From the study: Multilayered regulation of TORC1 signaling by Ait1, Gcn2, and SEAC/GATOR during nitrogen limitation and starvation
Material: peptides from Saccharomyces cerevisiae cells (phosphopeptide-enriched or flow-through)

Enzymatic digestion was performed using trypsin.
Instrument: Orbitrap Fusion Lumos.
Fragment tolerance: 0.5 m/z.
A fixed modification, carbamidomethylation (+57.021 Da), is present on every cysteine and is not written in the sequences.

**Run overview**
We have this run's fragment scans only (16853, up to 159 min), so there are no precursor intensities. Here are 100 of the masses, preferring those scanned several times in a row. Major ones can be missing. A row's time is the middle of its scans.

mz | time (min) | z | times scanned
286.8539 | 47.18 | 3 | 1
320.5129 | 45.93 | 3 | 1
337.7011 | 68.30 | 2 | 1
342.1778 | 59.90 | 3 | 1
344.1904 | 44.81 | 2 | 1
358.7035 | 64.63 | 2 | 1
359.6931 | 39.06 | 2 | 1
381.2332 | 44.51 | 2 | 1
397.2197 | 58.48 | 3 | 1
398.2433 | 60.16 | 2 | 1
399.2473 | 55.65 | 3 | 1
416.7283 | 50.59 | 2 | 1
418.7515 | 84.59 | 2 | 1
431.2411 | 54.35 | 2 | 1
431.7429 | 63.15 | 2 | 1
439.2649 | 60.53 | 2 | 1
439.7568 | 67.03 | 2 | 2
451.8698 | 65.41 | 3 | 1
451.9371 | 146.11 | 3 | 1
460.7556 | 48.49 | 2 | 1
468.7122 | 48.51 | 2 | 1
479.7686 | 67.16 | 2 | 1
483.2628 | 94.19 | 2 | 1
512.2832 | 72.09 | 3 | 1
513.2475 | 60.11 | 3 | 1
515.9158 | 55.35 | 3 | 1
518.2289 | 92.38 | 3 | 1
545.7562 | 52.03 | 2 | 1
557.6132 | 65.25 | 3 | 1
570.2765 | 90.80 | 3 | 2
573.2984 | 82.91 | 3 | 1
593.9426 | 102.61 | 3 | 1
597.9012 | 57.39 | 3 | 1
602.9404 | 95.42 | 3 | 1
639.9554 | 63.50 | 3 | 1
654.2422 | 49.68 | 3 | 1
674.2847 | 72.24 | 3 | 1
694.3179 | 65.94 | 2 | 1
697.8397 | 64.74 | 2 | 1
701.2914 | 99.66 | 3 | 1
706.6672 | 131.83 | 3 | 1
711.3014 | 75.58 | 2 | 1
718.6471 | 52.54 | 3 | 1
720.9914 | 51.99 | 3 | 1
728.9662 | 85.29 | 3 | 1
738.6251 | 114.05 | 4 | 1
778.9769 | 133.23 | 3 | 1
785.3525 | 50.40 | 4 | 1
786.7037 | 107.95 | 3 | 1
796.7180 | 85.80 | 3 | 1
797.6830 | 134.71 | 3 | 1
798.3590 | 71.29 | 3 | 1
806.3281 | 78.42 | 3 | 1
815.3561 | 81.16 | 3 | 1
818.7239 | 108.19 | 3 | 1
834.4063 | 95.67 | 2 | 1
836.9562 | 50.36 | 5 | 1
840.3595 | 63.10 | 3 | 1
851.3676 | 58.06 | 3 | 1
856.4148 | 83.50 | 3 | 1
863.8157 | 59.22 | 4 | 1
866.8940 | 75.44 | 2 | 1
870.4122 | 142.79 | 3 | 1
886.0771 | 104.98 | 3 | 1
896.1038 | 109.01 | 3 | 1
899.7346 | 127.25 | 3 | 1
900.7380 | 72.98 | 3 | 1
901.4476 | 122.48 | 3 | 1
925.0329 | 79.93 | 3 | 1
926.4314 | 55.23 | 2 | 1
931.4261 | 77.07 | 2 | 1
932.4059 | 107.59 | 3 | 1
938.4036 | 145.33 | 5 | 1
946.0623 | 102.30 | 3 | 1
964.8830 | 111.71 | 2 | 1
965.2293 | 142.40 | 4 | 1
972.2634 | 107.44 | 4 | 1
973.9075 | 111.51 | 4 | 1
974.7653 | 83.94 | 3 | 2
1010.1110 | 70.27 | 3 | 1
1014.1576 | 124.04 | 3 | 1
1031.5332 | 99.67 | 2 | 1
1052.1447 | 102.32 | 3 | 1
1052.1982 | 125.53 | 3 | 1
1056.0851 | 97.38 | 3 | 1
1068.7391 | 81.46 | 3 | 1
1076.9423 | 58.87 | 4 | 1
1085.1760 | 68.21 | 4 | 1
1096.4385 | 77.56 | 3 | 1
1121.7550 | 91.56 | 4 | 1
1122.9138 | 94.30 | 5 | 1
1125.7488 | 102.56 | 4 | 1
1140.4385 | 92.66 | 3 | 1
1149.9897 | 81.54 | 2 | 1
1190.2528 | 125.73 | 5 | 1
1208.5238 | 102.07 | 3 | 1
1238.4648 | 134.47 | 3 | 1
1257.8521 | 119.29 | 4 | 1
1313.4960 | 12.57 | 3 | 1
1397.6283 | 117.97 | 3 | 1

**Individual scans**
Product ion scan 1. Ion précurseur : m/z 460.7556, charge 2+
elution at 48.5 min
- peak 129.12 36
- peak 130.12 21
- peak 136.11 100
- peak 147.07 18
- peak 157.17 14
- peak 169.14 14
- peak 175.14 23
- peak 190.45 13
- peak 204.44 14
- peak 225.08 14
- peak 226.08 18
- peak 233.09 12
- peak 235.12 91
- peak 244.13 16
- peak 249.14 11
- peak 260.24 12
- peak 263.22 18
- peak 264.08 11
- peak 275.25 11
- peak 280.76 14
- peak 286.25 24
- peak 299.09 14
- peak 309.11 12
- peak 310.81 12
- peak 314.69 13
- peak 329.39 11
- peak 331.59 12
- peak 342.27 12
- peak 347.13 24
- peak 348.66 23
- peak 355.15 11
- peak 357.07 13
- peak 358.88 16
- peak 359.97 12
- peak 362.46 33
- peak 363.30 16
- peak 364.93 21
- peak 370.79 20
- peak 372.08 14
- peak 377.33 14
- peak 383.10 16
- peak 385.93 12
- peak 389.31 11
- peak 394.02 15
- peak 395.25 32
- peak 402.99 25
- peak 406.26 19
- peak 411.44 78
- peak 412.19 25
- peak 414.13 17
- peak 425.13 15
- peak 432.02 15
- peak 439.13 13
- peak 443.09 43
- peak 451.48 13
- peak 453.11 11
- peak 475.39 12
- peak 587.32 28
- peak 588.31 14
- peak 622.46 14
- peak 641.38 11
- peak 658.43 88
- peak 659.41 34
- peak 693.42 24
What each peak is: 175.14 y(1), 587.32 y(5), 658.43 y(6), 263.22 b(2), 157.17 y(1)-H2O, 235.12 a(2), 588.31 y(5) iso1, 659.41 y(6) iso1
Interpretation: YVAGVQQR (prob. 0.85)
From: Proteasome subunit alpha type-4 (PRE6, P40303)

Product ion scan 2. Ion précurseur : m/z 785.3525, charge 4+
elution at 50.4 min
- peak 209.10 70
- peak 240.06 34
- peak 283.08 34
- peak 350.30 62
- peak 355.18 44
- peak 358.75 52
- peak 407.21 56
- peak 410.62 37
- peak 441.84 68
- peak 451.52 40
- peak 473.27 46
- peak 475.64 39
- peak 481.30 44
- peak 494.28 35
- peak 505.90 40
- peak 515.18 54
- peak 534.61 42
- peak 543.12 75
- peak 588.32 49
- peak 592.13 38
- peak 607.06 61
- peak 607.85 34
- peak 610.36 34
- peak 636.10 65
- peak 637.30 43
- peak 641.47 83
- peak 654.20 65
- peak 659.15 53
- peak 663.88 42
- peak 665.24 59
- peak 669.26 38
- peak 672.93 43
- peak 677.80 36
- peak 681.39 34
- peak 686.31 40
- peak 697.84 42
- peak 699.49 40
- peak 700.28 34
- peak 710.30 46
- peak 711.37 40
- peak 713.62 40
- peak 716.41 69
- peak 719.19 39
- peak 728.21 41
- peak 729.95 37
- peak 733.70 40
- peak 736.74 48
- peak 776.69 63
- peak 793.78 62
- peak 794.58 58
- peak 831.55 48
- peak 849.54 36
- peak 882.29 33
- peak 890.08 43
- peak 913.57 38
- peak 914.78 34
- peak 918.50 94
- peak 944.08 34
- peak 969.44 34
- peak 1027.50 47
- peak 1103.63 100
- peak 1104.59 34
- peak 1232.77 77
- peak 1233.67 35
What each peak is: 473.27 y(4), 588.32 y(5), 716.41 y(6), 831.55 y(7), 918.50 y(8), 1103.63 y(10), 1232.77 y(11), 793.78 y(14) 2+, 1027.50 y(18) 2+, 209.10 b(2), 350.30 b(6) 2+, 407.21 b(7) 2+, 890.08 b(16) 2+, 1104.59 y(10) iso1, 1233.67 y(11) iso1
Interpretation: HAS(ph)VSHNSQGPQNQPEQEGQSDQDIGKR (prob. 0.70) or HASVS(ph)HNSQGPQNQPEQEGQSDQDIGKR (prob. 0.20)
The site of the modification is ambiguous.
From: Autophagy-related protein 13 (ATG13, Q06628)

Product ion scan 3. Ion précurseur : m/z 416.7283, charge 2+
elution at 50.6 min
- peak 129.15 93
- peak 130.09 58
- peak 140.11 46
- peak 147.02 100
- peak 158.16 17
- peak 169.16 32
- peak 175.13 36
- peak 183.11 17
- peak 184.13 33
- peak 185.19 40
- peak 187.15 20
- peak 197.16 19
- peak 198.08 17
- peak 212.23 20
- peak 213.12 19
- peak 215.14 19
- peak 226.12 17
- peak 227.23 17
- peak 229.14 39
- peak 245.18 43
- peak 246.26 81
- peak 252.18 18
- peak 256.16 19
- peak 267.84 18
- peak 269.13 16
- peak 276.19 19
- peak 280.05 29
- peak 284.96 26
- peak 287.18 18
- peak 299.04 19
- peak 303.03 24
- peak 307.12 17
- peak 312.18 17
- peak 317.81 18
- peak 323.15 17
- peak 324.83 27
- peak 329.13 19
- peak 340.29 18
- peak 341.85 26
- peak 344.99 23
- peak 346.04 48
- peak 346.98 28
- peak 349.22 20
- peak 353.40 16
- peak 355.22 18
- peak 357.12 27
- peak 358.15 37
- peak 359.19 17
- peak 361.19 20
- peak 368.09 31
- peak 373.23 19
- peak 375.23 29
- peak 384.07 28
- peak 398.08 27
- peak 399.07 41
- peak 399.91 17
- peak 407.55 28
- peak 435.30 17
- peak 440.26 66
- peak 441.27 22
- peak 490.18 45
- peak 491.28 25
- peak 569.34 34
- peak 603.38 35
What each peak is: 147.02 y(1), 246.26 y(2), 375.23 y(3), 490.18 y(4), 603.38 y(5), 129.15 y(1)-H2O, 212.23 b(2)-H2O
Interpretation: QTLDEVK (prob. 0.99)
From: Alanine--tRNA ligase, mitochondrial (ALA1, P40825)

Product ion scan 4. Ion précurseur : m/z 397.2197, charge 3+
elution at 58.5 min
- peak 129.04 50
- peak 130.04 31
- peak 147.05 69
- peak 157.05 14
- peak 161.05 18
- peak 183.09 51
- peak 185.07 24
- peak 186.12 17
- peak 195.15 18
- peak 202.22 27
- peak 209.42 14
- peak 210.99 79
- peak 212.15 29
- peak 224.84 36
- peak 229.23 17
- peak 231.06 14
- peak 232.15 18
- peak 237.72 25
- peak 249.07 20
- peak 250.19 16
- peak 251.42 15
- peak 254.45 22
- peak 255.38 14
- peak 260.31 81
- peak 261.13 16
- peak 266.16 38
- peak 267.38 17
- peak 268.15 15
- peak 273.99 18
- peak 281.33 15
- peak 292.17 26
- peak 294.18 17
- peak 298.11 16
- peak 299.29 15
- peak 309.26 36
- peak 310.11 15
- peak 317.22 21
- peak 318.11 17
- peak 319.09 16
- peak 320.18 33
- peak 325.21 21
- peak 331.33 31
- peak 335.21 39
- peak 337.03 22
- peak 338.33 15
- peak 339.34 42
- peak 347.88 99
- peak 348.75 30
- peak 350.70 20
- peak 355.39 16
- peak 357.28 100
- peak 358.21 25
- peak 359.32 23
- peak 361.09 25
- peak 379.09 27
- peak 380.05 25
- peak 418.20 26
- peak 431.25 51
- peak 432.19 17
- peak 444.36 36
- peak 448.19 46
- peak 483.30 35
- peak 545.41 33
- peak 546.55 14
What each peak is: 147.05 y(1), 260.31 y(2), 357.28 y(3), 444.36 y(4), 545.41 y(5), 266.16 b(2), 339.34 y(3)-H2O, 335.21 b(3)-H3PO4, 224.84 b(4)-H3PO4 2+, 358.21 y(3) iso1, 546.55 y(5) iso1
Interpretation: KHS(ph)LVTSPLK (prob. 0.90) or KHSLVT(ph)SPLK (prob. 0.05)
The site of the modification is ambiguous.
From: BEM1-interacting protein 1 (BOI1, P38041)

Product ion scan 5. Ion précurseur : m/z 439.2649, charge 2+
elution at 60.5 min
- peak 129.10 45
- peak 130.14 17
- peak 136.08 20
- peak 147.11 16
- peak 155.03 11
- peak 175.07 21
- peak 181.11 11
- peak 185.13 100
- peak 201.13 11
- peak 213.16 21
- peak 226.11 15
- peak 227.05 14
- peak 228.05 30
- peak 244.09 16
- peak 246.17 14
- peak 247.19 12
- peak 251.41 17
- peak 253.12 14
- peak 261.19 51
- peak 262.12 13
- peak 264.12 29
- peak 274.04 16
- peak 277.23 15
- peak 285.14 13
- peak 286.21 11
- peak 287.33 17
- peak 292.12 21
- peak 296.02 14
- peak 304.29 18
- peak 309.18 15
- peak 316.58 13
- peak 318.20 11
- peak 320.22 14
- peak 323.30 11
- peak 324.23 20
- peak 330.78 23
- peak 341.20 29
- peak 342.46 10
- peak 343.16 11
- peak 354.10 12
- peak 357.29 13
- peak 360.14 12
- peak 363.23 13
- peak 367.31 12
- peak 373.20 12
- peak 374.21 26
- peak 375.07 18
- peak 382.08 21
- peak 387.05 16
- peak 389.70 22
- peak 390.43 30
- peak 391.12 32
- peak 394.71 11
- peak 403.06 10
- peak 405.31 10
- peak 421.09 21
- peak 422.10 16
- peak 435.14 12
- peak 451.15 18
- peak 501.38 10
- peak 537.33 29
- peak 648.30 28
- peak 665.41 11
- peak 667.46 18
What each peak is: 147.11 y(1), 261.19 y(2), 374.21 y(3), 537.33 y(4), 665.41 y(5), 213.16 b(2), 341.20 b(3), 129.10 y(1)-H2O, 244.09 y(2)-NH3, 648.30 y(5)-NH3, 323.30 b(3)-H2O, 324.23 b(3)-NH3, 185.13 a(2), 136.08 imm(Y)
Interpretation: IVQYINK (prob. 0.99)
From: Serine hydroxymethyltransferase, cytosolic (SHM2, P37291)

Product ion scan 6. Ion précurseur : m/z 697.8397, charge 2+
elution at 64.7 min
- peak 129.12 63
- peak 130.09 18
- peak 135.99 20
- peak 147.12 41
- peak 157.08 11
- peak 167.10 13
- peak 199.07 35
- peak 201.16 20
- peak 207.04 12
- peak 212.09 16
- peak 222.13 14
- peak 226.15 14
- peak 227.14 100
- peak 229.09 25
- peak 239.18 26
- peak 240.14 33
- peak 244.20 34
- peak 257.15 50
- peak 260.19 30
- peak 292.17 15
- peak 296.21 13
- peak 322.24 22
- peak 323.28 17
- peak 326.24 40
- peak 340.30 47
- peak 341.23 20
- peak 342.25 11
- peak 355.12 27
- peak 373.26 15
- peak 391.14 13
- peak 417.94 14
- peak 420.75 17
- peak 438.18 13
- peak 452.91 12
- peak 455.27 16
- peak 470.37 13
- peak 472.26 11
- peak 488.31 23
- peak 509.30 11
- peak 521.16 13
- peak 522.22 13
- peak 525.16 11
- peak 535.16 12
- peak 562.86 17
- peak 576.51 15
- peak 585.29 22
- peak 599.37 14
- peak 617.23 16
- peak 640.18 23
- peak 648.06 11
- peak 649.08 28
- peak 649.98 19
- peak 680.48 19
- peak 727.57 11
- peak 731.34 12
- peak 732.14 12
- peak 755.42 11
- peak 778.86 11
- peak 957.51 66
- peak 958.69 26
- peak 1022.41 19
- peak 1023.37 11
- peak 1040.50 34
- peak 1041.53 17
What each peak is: 147.12 y(1), 260.19 y(2), 373.26 y(3), 488.31 y(4), 617.23 y(5), 731.34 y(6), 957.51 y(8), 257.15 b(2), 438.18 b(3), 535.16 b(4), 1022.41 b(8), 129.12 y(1)-H2O, 599.37 y(5)-H2O, 1040.50 y(9)-H3PO4, 239.18 b(2)-H2O, 240.14 b(2)-NH3, 340.30 b(3)-H3PO4, 229.09 a(2), 470.37 y(4)-H2O or y(8)-H2O 2+, 649.08 prec-H3PO4 2+, 958.69 y(8) iso1, 1023.37 b(8) iso1, 1041.53 y(9)-H3PO4 iso1
Interpretation: KQT(ph)PENEDLLK (prob. 0.99)
From: Myosin-like protein (MLP1, A7A054)

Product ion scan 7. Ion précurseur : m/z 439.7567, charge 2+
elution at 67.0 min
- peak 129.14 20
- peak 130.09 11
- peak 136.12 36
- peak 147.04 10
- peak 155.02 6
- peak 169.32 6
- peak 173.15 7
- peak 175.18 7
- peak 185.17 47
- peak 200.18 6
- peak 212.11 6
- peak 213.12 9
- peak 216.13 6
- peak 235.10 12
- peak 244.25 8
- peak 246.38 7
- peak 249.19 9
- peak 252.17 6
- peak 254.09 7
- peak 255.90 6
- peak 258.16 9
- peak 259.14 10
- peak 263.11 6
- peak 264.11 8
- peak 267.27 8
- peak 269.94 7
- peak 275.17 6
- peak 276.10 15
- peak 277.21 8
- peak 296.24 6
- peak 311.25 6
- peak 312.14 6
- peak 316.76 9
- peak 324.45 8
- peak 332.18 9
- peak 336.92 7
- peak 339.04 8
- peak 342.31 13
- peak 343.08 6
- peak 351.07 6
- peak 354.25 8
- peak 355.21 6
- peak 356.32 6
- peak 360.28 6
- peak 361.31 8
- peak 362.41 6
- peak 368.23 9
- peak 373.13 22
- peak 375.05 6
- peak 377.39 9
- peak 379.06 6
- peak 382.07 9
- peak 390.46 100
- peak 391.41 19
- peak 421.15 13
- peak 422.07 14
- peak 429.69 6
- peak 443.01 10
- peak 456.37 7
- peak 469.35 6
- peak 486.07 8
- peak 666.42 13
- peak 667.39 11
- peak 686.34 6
What each peak is: 147.04 y(1), 276.10 y(2), 666.42 y(5), 213.12 b(2), 129.14 y(1)-H2O, 259.14 y(2)-NH3, 373.13 y(3)-NH3, 185.17 a(2), 136.12 imm(Y)
Interpretation: IVYLNEK (prob. 0.99)
From: Protein ARG5,6, mitochondrial (ARG5,6, Q01217)

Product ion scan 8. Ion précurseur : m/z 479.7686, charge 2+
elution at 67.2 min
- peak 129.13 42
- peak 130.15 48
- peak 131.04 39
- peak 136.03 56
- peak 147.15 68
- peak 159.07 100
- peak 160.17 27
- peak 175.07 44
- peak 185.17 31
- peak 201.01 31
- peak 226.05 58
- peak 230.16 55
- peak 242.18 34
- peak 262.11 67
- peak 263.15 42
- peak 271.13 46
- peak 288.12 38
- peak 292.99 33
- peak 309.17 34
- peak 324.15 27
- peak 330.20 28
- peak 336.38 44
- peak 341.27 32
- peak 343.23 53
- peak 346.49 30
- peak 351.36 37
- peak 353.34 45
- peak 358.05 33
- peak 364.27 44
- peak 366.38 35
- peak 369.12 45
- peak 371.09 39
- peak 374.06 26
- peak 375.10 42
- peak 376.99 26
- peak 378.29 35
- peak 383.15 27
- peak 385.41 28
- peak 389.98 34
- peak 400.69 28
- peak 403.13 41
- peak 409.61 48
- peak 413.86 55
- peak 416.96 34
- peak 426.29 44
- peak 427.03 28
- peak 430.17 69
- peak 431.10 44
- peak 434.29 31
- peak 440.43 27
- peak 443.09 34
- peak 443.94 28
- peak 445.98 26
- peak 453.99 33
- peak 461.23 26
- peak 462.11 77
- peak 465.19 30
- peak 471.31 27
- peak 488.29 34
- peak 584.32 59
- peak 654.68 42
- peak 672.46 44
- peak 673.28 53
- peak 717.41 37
What each peak is: 147.15 y(1), 262.11 y(2), 375.10 y(3), 488.29 y(4), 717.41 y(6), 242.18 b(2), 584.32 b(5)
Interpretation: LQDNIIDK (prob. 0.98)
From: LSM complex subunit LSM4 (LSM4, P40070)

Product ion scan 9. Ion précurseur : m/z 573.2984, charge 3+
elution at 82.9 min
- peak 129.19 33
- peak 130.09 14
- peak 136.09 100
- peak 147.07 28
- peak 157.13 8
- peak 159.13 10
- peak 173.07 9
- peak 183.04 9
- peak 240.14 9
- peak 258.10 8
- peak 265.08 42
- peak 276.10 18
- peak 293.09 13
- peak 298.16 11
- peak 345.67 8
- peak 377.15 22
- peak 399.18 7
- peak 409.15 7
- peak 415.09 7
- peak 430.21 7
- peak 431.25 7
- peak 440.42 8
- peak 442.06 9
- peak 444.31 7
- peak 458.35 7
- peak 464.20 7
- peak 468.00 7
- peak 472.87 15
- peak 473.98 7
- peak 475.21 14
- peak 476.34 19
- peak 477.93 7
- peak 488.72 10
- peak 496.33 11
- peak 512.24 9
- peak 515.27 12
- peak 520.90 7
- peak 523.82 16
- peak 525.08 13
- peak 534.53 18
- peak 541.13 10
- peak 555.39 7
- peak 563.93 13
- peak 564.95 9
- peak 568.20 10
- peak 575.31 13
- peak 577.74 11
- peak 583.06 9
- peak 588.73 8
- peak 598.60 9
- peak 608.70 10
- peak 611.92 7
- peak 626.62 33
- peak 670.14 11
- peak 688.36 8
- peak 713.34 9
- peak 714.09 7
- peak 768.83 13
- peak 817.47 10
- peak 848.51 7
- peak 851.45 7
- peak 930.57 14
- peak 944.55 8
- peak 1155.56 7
What each peak is: 147.07 y(1), 276.10 y(2), 377.15 y(3), 476.34 y(4), 575.31 y(5), 688.36 y(6), 817.47 y(7), 409.15 y(7) 2+, 930.57 y(8), 534.53 y(9) 2+, 577.74 y(10) 2+, 626.62 y(11) 2+, 670.14 y(12) 2+, 293.09 b(2), 129.19 y(1)-H2O, 258.10 y(2)-H2O, 458.35 y(4)-H2O, 768.83 y(14)-H2O 2+, 265.08 a(2), 136.09 imm(Y)
Interpretation: YESSPSHIELVVTEK (prob. 0.99)
From: Large ribosomal subunit protein uL22A (RPL17A, P05740) (or a close relative)

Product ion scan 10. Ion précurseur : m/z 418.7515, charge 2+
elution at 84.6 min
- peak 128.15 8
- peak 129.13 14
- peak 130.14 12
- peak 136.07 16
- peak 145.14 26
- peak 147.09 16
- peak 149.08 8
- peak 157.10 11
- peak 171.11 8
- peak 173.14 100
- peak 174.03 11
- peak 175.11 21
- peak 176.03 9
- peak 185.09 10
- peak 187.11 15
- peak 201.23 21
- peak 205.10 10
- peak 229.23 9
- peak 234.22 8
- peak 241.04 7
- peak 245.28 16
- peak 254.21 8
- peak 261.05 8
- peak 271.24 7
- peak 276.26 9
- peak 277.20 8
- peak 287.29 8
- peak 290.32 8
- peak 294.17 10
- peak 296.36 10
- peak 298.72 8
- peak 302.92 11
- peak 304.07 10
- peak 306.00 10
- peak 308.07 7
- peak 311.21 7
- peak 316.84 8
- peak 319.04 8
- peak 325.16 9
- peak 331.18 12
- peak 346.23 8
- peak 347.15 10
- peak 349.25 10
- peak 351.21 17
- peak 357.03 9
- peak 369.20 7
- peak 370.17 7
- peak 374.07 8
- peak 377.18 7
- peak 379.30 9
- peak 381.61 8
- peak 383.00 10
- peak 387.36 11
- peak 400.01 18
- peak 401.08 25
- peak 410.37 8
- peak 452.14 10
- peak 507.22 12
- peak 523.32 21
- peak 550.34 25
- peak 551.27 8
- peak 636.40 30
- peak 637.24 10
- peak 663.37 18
What each peak is: 147.09 y(1), 294.17 y(2), 351.21 y(3), 523.32 y(5), 636.40 y(6), 201.23 b(2), 129.13 y(1)-H2O, 173.14 a(2), 637.24 y(6) iso1
Interpretation: SLLATGFK (prob. 0.99)
From: Multifunctional protein URA2 (URA2, P07259)

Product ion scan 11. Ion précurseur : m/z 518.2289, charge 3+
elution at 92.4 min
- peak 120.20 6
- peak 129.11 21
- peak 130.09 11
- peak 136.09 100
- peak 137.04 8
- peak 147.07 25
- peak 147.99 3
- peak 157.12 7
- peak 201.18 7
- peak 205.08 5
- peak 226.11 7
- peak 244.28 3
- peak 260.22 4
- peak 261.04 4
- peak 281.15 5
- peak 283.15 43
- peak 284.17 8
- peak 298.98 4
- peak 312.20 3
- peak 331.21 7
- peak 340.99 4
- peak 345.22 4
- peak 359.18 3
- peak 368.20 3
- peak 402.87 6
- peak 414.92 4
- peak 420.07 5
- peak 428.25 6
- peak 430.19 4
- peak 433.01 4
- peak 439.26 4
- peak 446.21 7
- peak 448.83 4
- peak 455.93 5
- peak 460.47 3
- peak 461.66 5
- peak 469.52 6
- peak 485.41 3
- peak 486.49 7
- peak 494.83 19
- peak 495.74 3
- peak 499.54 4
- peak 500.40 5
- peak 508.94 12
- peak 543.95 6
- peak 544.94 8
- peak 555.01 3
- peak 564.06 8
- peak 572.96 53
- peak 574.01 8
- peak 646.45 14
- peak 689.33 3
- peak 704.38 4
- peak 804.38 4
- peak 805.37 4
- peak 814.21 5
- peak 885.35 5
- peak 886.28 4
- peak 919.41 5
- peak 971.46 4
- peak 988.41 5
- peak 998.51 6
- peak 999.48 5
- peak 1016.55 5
What each peak is: 147.07 y(1), 260.22 y(2), 331.21 y(3), 446.21 y(4), 689.33 y(6), 345.22 y(6) 2+, 804.38 y(7), 402.87 y(7) 2+, 919.41 y(8), 368.20 b(3), 129.11 y(1)-H2O, 428.25 y(4)-H2O, 988.41 y(9)-H3PO4, 494.83 y(9)-H3PO4 2+, 572.96 y(11)-H3PO4 2+, 646.45 y(12)-H3PO4 2+, 283.15 a(2), 136.09 imm(Y)
Interpretation: YFGVS(ph)DDDKDAIK (prob. 0.99)
From: Protein AIR2 (AIR2, Q12476)

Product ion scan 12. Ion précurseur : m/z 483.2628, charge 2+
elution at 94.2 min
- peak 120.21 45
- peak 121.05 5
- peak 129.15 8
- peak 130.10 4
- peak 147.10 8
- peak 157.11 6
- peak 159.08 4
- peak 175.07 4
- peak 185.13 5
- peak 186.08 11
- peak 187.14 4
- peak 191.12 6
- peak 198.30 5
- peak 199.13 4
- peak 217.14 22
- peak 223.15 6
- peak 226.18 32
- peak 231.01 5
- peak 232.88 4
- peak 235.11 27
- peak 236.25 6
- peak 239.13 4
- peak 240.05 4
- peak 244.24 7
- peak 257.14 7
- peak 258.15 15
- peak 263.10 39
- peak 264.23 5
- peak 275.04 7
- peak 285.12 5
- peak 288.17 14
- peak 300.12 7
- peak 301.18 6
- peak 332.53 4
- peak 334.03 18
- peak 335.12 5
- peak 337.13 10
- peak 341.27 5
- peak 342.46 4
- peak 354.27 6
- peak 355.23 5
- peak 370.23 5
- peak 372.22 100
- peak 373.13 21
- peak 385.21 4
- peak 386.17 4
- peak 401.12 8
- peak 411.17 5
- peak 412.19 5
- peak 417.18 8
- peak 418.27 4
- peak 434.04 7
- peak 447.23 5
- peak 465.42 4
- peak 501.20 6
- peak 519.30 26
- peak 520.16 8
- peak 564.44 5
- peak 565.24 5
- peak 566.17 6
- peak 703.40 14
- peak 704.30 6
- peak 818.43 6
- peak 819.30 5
What each peak is: 147.10 y(1), 372.22 y(3), 519.30 y(4), 703.40 y(6), 818.43 y(7), 263.10 b(2), 334.03 b(3), 447.23 b(4), 257.14 y(2)-H2O, 258.15 y(2)-NH3, 354.27 y(3)-H2O, 235.11 a(2), 373.13 y(3) iso1, 520.16 y(4) iso1, 704.30 y(6) iso1
Interpretation: FDALFPQK (prob. 0.99)
From: Asparagine synthetase [glutamine-hydrolyzing] 1 (ASN1, P49089)

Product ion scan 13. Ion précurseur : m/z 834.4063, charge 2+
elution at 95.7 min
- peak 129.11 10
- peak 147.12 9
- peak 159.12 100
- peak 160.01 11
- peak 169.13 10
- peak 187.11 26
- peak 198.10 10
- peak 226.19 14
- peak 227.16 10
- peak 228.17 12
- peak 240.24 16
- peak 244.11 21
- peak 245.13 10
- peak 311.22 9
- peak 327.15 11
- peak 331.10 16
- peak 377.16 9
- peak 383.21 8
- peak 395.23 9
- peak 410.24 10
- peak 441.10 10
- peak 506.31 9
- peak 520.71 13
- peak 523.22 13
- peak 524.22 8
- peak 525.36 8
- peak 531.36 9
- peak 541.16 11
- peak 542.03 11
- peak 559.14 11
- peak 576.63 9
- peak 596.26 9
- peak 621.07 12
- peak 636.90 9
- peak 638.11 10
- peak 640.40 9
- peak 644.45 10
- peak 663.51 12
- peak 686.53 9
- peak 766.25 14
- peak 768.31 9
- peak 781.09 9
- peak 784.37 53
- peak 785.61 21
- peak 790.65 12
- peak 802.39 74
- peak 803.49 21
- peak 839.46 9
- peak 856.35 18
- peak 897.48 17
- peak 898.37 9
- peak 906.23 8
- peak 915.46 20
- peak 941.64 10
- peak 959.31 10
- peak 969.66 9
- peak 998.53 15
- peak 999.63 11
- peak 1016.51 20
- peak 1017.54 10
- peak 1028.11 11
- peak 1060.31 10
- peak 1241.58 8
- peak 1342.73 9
What each peak is: 147.12 y(1), 244.11 y(2), 331.10 y(3), 531.36 y(5), 802.39 y(8), 915.46 y(9), 1016.51 y(10), 228.17 b(2), 523.22 b(4), 129.11 y(1)-H2O, 226.19 y(2)-H2O, 784.37 y(8)-H2O, 897.48 y(9)-H2O, 998.53 y(10)-H2O, 1241.58 y(12)-H2O, 1342.73 y(13)-H3PO4, 311.22 b(3)-H3PO4, 768.31 b(7)-H3PO4, 803.49 y(8) iso1, 898.37 y(9)-H2O iso1, 999.63 y(10)-H2O iso1, 1017.54 y(10) iso1
Interpretation: INT(ph)NETLPSSLSSPK (prob. 0.95)
From: Serine/threonine-protein kinase YPK2/YKR2 (YPK2, P18961)

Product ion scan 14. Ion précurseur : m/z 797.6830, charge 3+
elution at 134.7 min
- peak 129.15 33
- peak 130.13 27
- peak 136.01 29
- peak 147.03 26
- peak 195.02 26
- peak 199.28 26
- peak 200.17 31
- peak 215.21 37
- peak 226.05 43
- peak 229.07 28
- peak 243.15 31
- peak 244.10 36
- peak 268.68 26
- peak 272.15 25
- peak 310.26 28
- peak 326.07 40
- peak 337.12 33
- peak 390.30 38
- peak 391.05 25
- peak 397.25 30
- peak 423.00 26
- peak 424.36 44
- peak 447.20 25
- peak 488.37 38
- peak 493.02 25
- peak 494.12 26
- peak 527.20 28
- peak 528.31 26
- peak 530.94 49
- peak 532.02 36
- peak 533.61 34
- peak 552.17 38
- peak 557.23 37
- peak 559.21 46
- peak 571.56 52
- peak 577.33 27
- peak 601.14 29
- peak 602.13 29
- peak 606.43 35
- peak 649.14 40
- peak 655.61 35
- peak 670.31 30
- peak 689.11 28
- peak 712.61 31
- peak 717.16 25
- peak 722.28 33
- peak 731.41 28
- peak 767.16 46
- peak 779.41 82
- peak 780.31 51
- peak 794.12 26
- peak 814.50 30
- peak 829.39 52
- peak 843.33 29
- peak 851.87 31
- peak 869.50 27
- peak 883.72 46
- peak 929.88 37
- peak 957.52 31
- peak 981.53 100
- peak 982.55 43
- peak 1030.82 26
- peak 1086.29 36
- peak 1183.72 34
What each peak is: 147.03 y(1), 310.26 y(2), 494.12 y(4), 722.28 y(6), 779.41 y(7), 981.53 y(9), 243.15 b(2), 649.14 b(11) 2+, 129.15 y(1)-H2O, 843.33 b(8)-H3PO4, 215.21 a(2), 136.01 imm(Y), 780.31 y(7) iso1, 982.55 y(9) iso1
Interpretation: LEADDS(ph)DDLENIDSGDLALYK (prob. 0.60) or LEADDSDDLENIDS(ph)GDLALYK (prob. 0.40)
The site of the modification is ambiguous.
From: Translation machinery-associated protein 17 (TMA17, Q12513)

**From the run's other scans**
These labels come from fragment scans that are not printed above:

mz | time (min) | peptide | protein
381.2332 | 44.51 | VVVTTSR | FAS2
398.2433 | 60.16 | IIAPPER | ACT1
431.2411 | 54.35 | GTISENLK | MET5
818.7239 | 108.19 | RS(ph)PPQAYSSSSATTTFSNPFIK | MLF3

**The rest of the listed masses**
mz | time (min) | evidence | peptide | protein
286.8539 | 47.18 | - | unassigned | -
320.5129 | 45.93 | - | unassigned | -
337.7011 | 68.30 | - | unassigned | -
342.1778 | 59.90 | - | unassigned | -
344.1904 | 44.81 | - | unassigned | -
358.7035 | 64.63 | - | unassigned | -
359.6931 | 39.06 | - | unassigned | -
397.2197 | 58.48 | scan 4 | KHS(ph)LVTSPLK (site uncertain) | BOI1
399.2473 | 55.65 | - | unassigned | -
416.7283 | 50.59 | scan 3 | QTLDEVK | ALA1
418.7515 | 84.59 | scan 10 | SLLATGFK | URA2
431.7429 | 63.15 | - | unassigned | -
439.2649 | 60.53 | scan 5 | IVQYINK | SHM2
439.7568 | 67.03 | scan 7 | IVYLNEK | ARG5,6
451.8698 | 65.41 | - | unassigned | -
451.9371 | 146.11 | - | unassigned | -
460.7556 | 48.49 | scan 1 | YVAGVQQR | PRE6
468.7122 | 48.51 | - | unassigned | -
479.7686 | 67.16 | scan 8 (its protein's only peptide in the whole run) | LQDNIIDK | LSM4 (rests on one peptide)
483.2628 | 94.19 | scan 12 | FDALFPQK | ASN1
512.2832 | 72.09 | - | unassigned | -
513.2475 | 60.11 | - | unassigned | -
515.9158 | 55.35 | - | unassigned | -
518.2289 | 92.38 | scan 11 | YFGVS(ph)DDDKDAIK | AIR2
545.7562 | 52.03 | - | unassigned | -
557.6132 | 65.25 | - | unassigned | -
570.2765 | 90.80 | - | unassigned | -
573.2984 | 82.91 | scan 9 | YESSPSHIELVVTEK | RPL17A (or a close relative)
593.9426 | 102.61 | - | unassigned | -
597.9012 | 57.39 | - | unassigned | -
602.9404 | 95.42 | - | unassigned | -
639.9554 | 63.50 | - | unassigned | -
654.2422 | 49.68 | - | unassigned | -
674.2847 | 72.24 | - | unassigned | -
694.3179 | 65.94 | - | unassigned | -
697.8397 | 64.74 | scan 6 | KQT(ph)PENEDLLK | MLP1
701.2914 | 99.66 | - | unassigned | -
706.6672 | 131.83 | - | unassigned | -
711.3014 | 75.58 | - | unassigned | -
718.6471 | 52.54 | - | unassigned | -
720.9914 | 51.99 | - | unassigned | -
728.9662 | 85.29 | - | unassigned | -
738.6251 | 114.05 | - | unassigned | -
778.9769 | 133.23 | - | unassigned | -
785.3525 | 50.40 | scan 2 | HAS(ph)VSHNSQGPQNQPEQEGQSDQDIGKR (site uncertain) | ATG13
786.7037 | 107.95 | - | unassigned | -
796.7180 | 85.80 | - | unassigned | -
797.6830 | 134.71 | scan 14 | LEADDS(ph)DDLENIDSGDLALYK (site uncertain) | TMA17
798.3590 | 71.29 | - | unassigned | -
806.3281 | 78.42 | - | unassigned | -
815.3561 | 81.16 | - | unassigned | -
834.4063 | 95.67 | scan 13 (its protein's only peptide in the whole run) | INT(ph)NETLPSSLSSPK | YPK2 (rests on one peptide)
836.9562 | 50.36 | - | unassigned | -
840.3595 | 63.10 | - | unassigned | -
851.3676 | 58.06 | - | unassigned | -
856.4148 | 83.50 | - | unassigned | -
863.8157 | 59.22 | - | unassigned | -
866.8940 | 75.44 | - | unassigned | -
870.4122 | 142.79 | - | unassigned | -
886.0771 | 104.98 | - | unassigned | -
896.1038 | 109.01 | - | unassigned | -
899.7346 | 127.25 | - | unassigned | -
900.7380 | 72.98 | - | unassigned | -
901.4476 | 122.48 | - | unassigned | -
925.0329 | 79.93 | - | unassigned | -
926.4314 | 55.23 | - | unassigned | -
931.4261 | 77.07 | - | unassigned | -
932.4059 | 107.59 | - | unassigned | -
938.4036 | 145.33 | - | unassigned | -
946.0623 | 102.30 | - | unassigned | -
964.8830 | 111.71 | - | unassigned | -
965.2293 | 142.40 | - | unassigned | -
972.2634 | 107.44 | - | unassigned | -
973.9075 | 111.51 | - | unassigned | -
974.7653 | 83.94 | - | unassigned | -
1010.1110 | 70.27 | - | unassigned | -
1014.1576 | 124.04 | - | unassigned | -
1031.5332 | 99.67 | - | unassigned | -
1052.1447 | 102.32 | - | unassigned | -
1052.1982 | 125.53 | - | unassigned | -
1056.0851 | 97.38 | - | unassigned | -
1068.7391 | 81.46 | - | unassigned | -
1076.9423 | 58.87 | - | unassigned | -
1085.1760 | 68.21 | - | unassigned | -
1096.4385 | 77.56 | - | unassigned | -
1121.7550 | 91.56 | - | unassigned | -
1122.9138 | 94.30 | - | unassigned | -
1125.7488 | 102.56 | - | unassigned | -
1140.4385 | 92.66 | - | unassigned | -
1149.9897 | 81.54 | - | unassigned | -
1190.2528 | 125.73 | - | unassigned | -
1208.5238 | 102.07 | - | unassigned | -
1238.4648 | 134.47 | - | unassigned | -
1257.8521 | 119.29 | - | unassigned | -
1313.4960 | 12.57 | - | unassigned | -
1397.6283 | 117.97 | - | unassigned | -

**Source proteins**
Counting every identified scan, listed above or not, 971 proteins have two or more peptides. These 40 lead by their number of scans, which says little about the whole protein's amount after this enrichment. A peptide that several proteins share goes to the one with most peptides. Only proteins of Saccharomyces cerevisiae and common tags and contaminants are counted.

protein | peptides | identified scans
Eukaryotic translation initiation factor 5A-1 (HYP2, P23301) | 7 | 61
Ammonium transporter MEP2 (MEP2, P41948) | 3 | 32
Pyruvate kinase 1 (CDC19, P00549) | 20 | 31
Fructose-bisphosphate aldolase (FBA1, P14540) | 9 | 31
Protein BMH1 (BMH1, P29311) | 11 | 27
Enolase 2 (ENO2, P00925) | 16 | 26
Transposon Ty1-DR6 Gag-Pol polyprotein (TY1B-DR6, P0C2I3) (or a close relative) | 15 | 26
COPII coat assembly protein SEC16 (SEC16, P48415) | 18 | 23
Glyceraldehyde-3-phosphate dehydrogenase 3 (TDH3, P00359) | 14 | 23
Uncharacterized protein YLR257W (YLR257W, Q06146) | 12 | 23
Protein ZEO1 (ZEO1, Q08245) | 11 | 23
Serine hydroxymethyltransferase, cytosolic (SHM2, P37291) | 19 | 22
5-methyltetrahydropteroyltriglutamate--homocysteine methyltransferase (MET6, P05694) | 19 | 21
cAMP-dependent protein kinase regulatory subunit (BCY1, P07278) | 7 | 21
Elongation factor 3A (YEF3, P16521) | 14 | 20
Pyruvate decarboxylase isozyme 1 (PDC1, P06169) | 13 | 20
ATP-dependent molecular chaperone HSC82 (HSC82, P15108) | 19 | 19
Elongation factor 2 (EFT1, P32324) | 16 | 19
Hexokinase-2 (HXK2, P04807) | 6 | 19
Heat shock protein SSA1 (SSA1, P10591) | 15 | 18
Large ribosomal subunit protein eL8B (RPL8B, P29453) | 13 | 18
Ribosome-associated molecular chaperone SSB1 (SSB1, P11484) | 15 | 17
BEM1-interacting protein 1 (BOI1, P38041) | 14 | 17
Eisosome protein SEG1 (SEG1, Q04279) | 13 | 17
Kelch repeat-containing protein 1 (KEL1, P38853) | 12 | 17
Phosphoglycerate kinase (PGK1, P00560) | 12 | 17
Fatty acid synthase subunit beta (FAS1, P07149) | 16 | 16
Stress protein DDR48 (DDR48, P18899) | 12 | 16
Actin-binding protein (ABP1, P15891) | 11 | 16
Large ribosomal subunit protein uL10 (RPP0, P05317) | 11 | 16
ATP-dependent RNA helicase DED1 (DED1, P06634) | 8 | 16
Myosin tail region-interacting protein MTI1 (BBC1, P47068) | 8 | 16
Fatty acid synthase subunit alpha (FAS2, P19097) | 14 | 15
Multifunctional protein URA2 (URA2, P07259) | 14 | 15
Adenosylhomocysteinase (SAH1, P39954) | 13 | 15
Serine/threonine-protein kinase STE20 (STE20, Q03497) | 12 | 15
Large ribosomal subunit protein uL16 (RPL10, P41805) | 11 | 15
Serine/threonine-protein kinase PTK2/STK2 (PTK2, P47116) | 9 | 15
Protein phosphatase type 2A regulatory subunit RTS3 (RTS3, P53289) | 7 | 15
Ribosome-associated complex subunit SSZ1 (SSZ1, P38788) | 6 | 15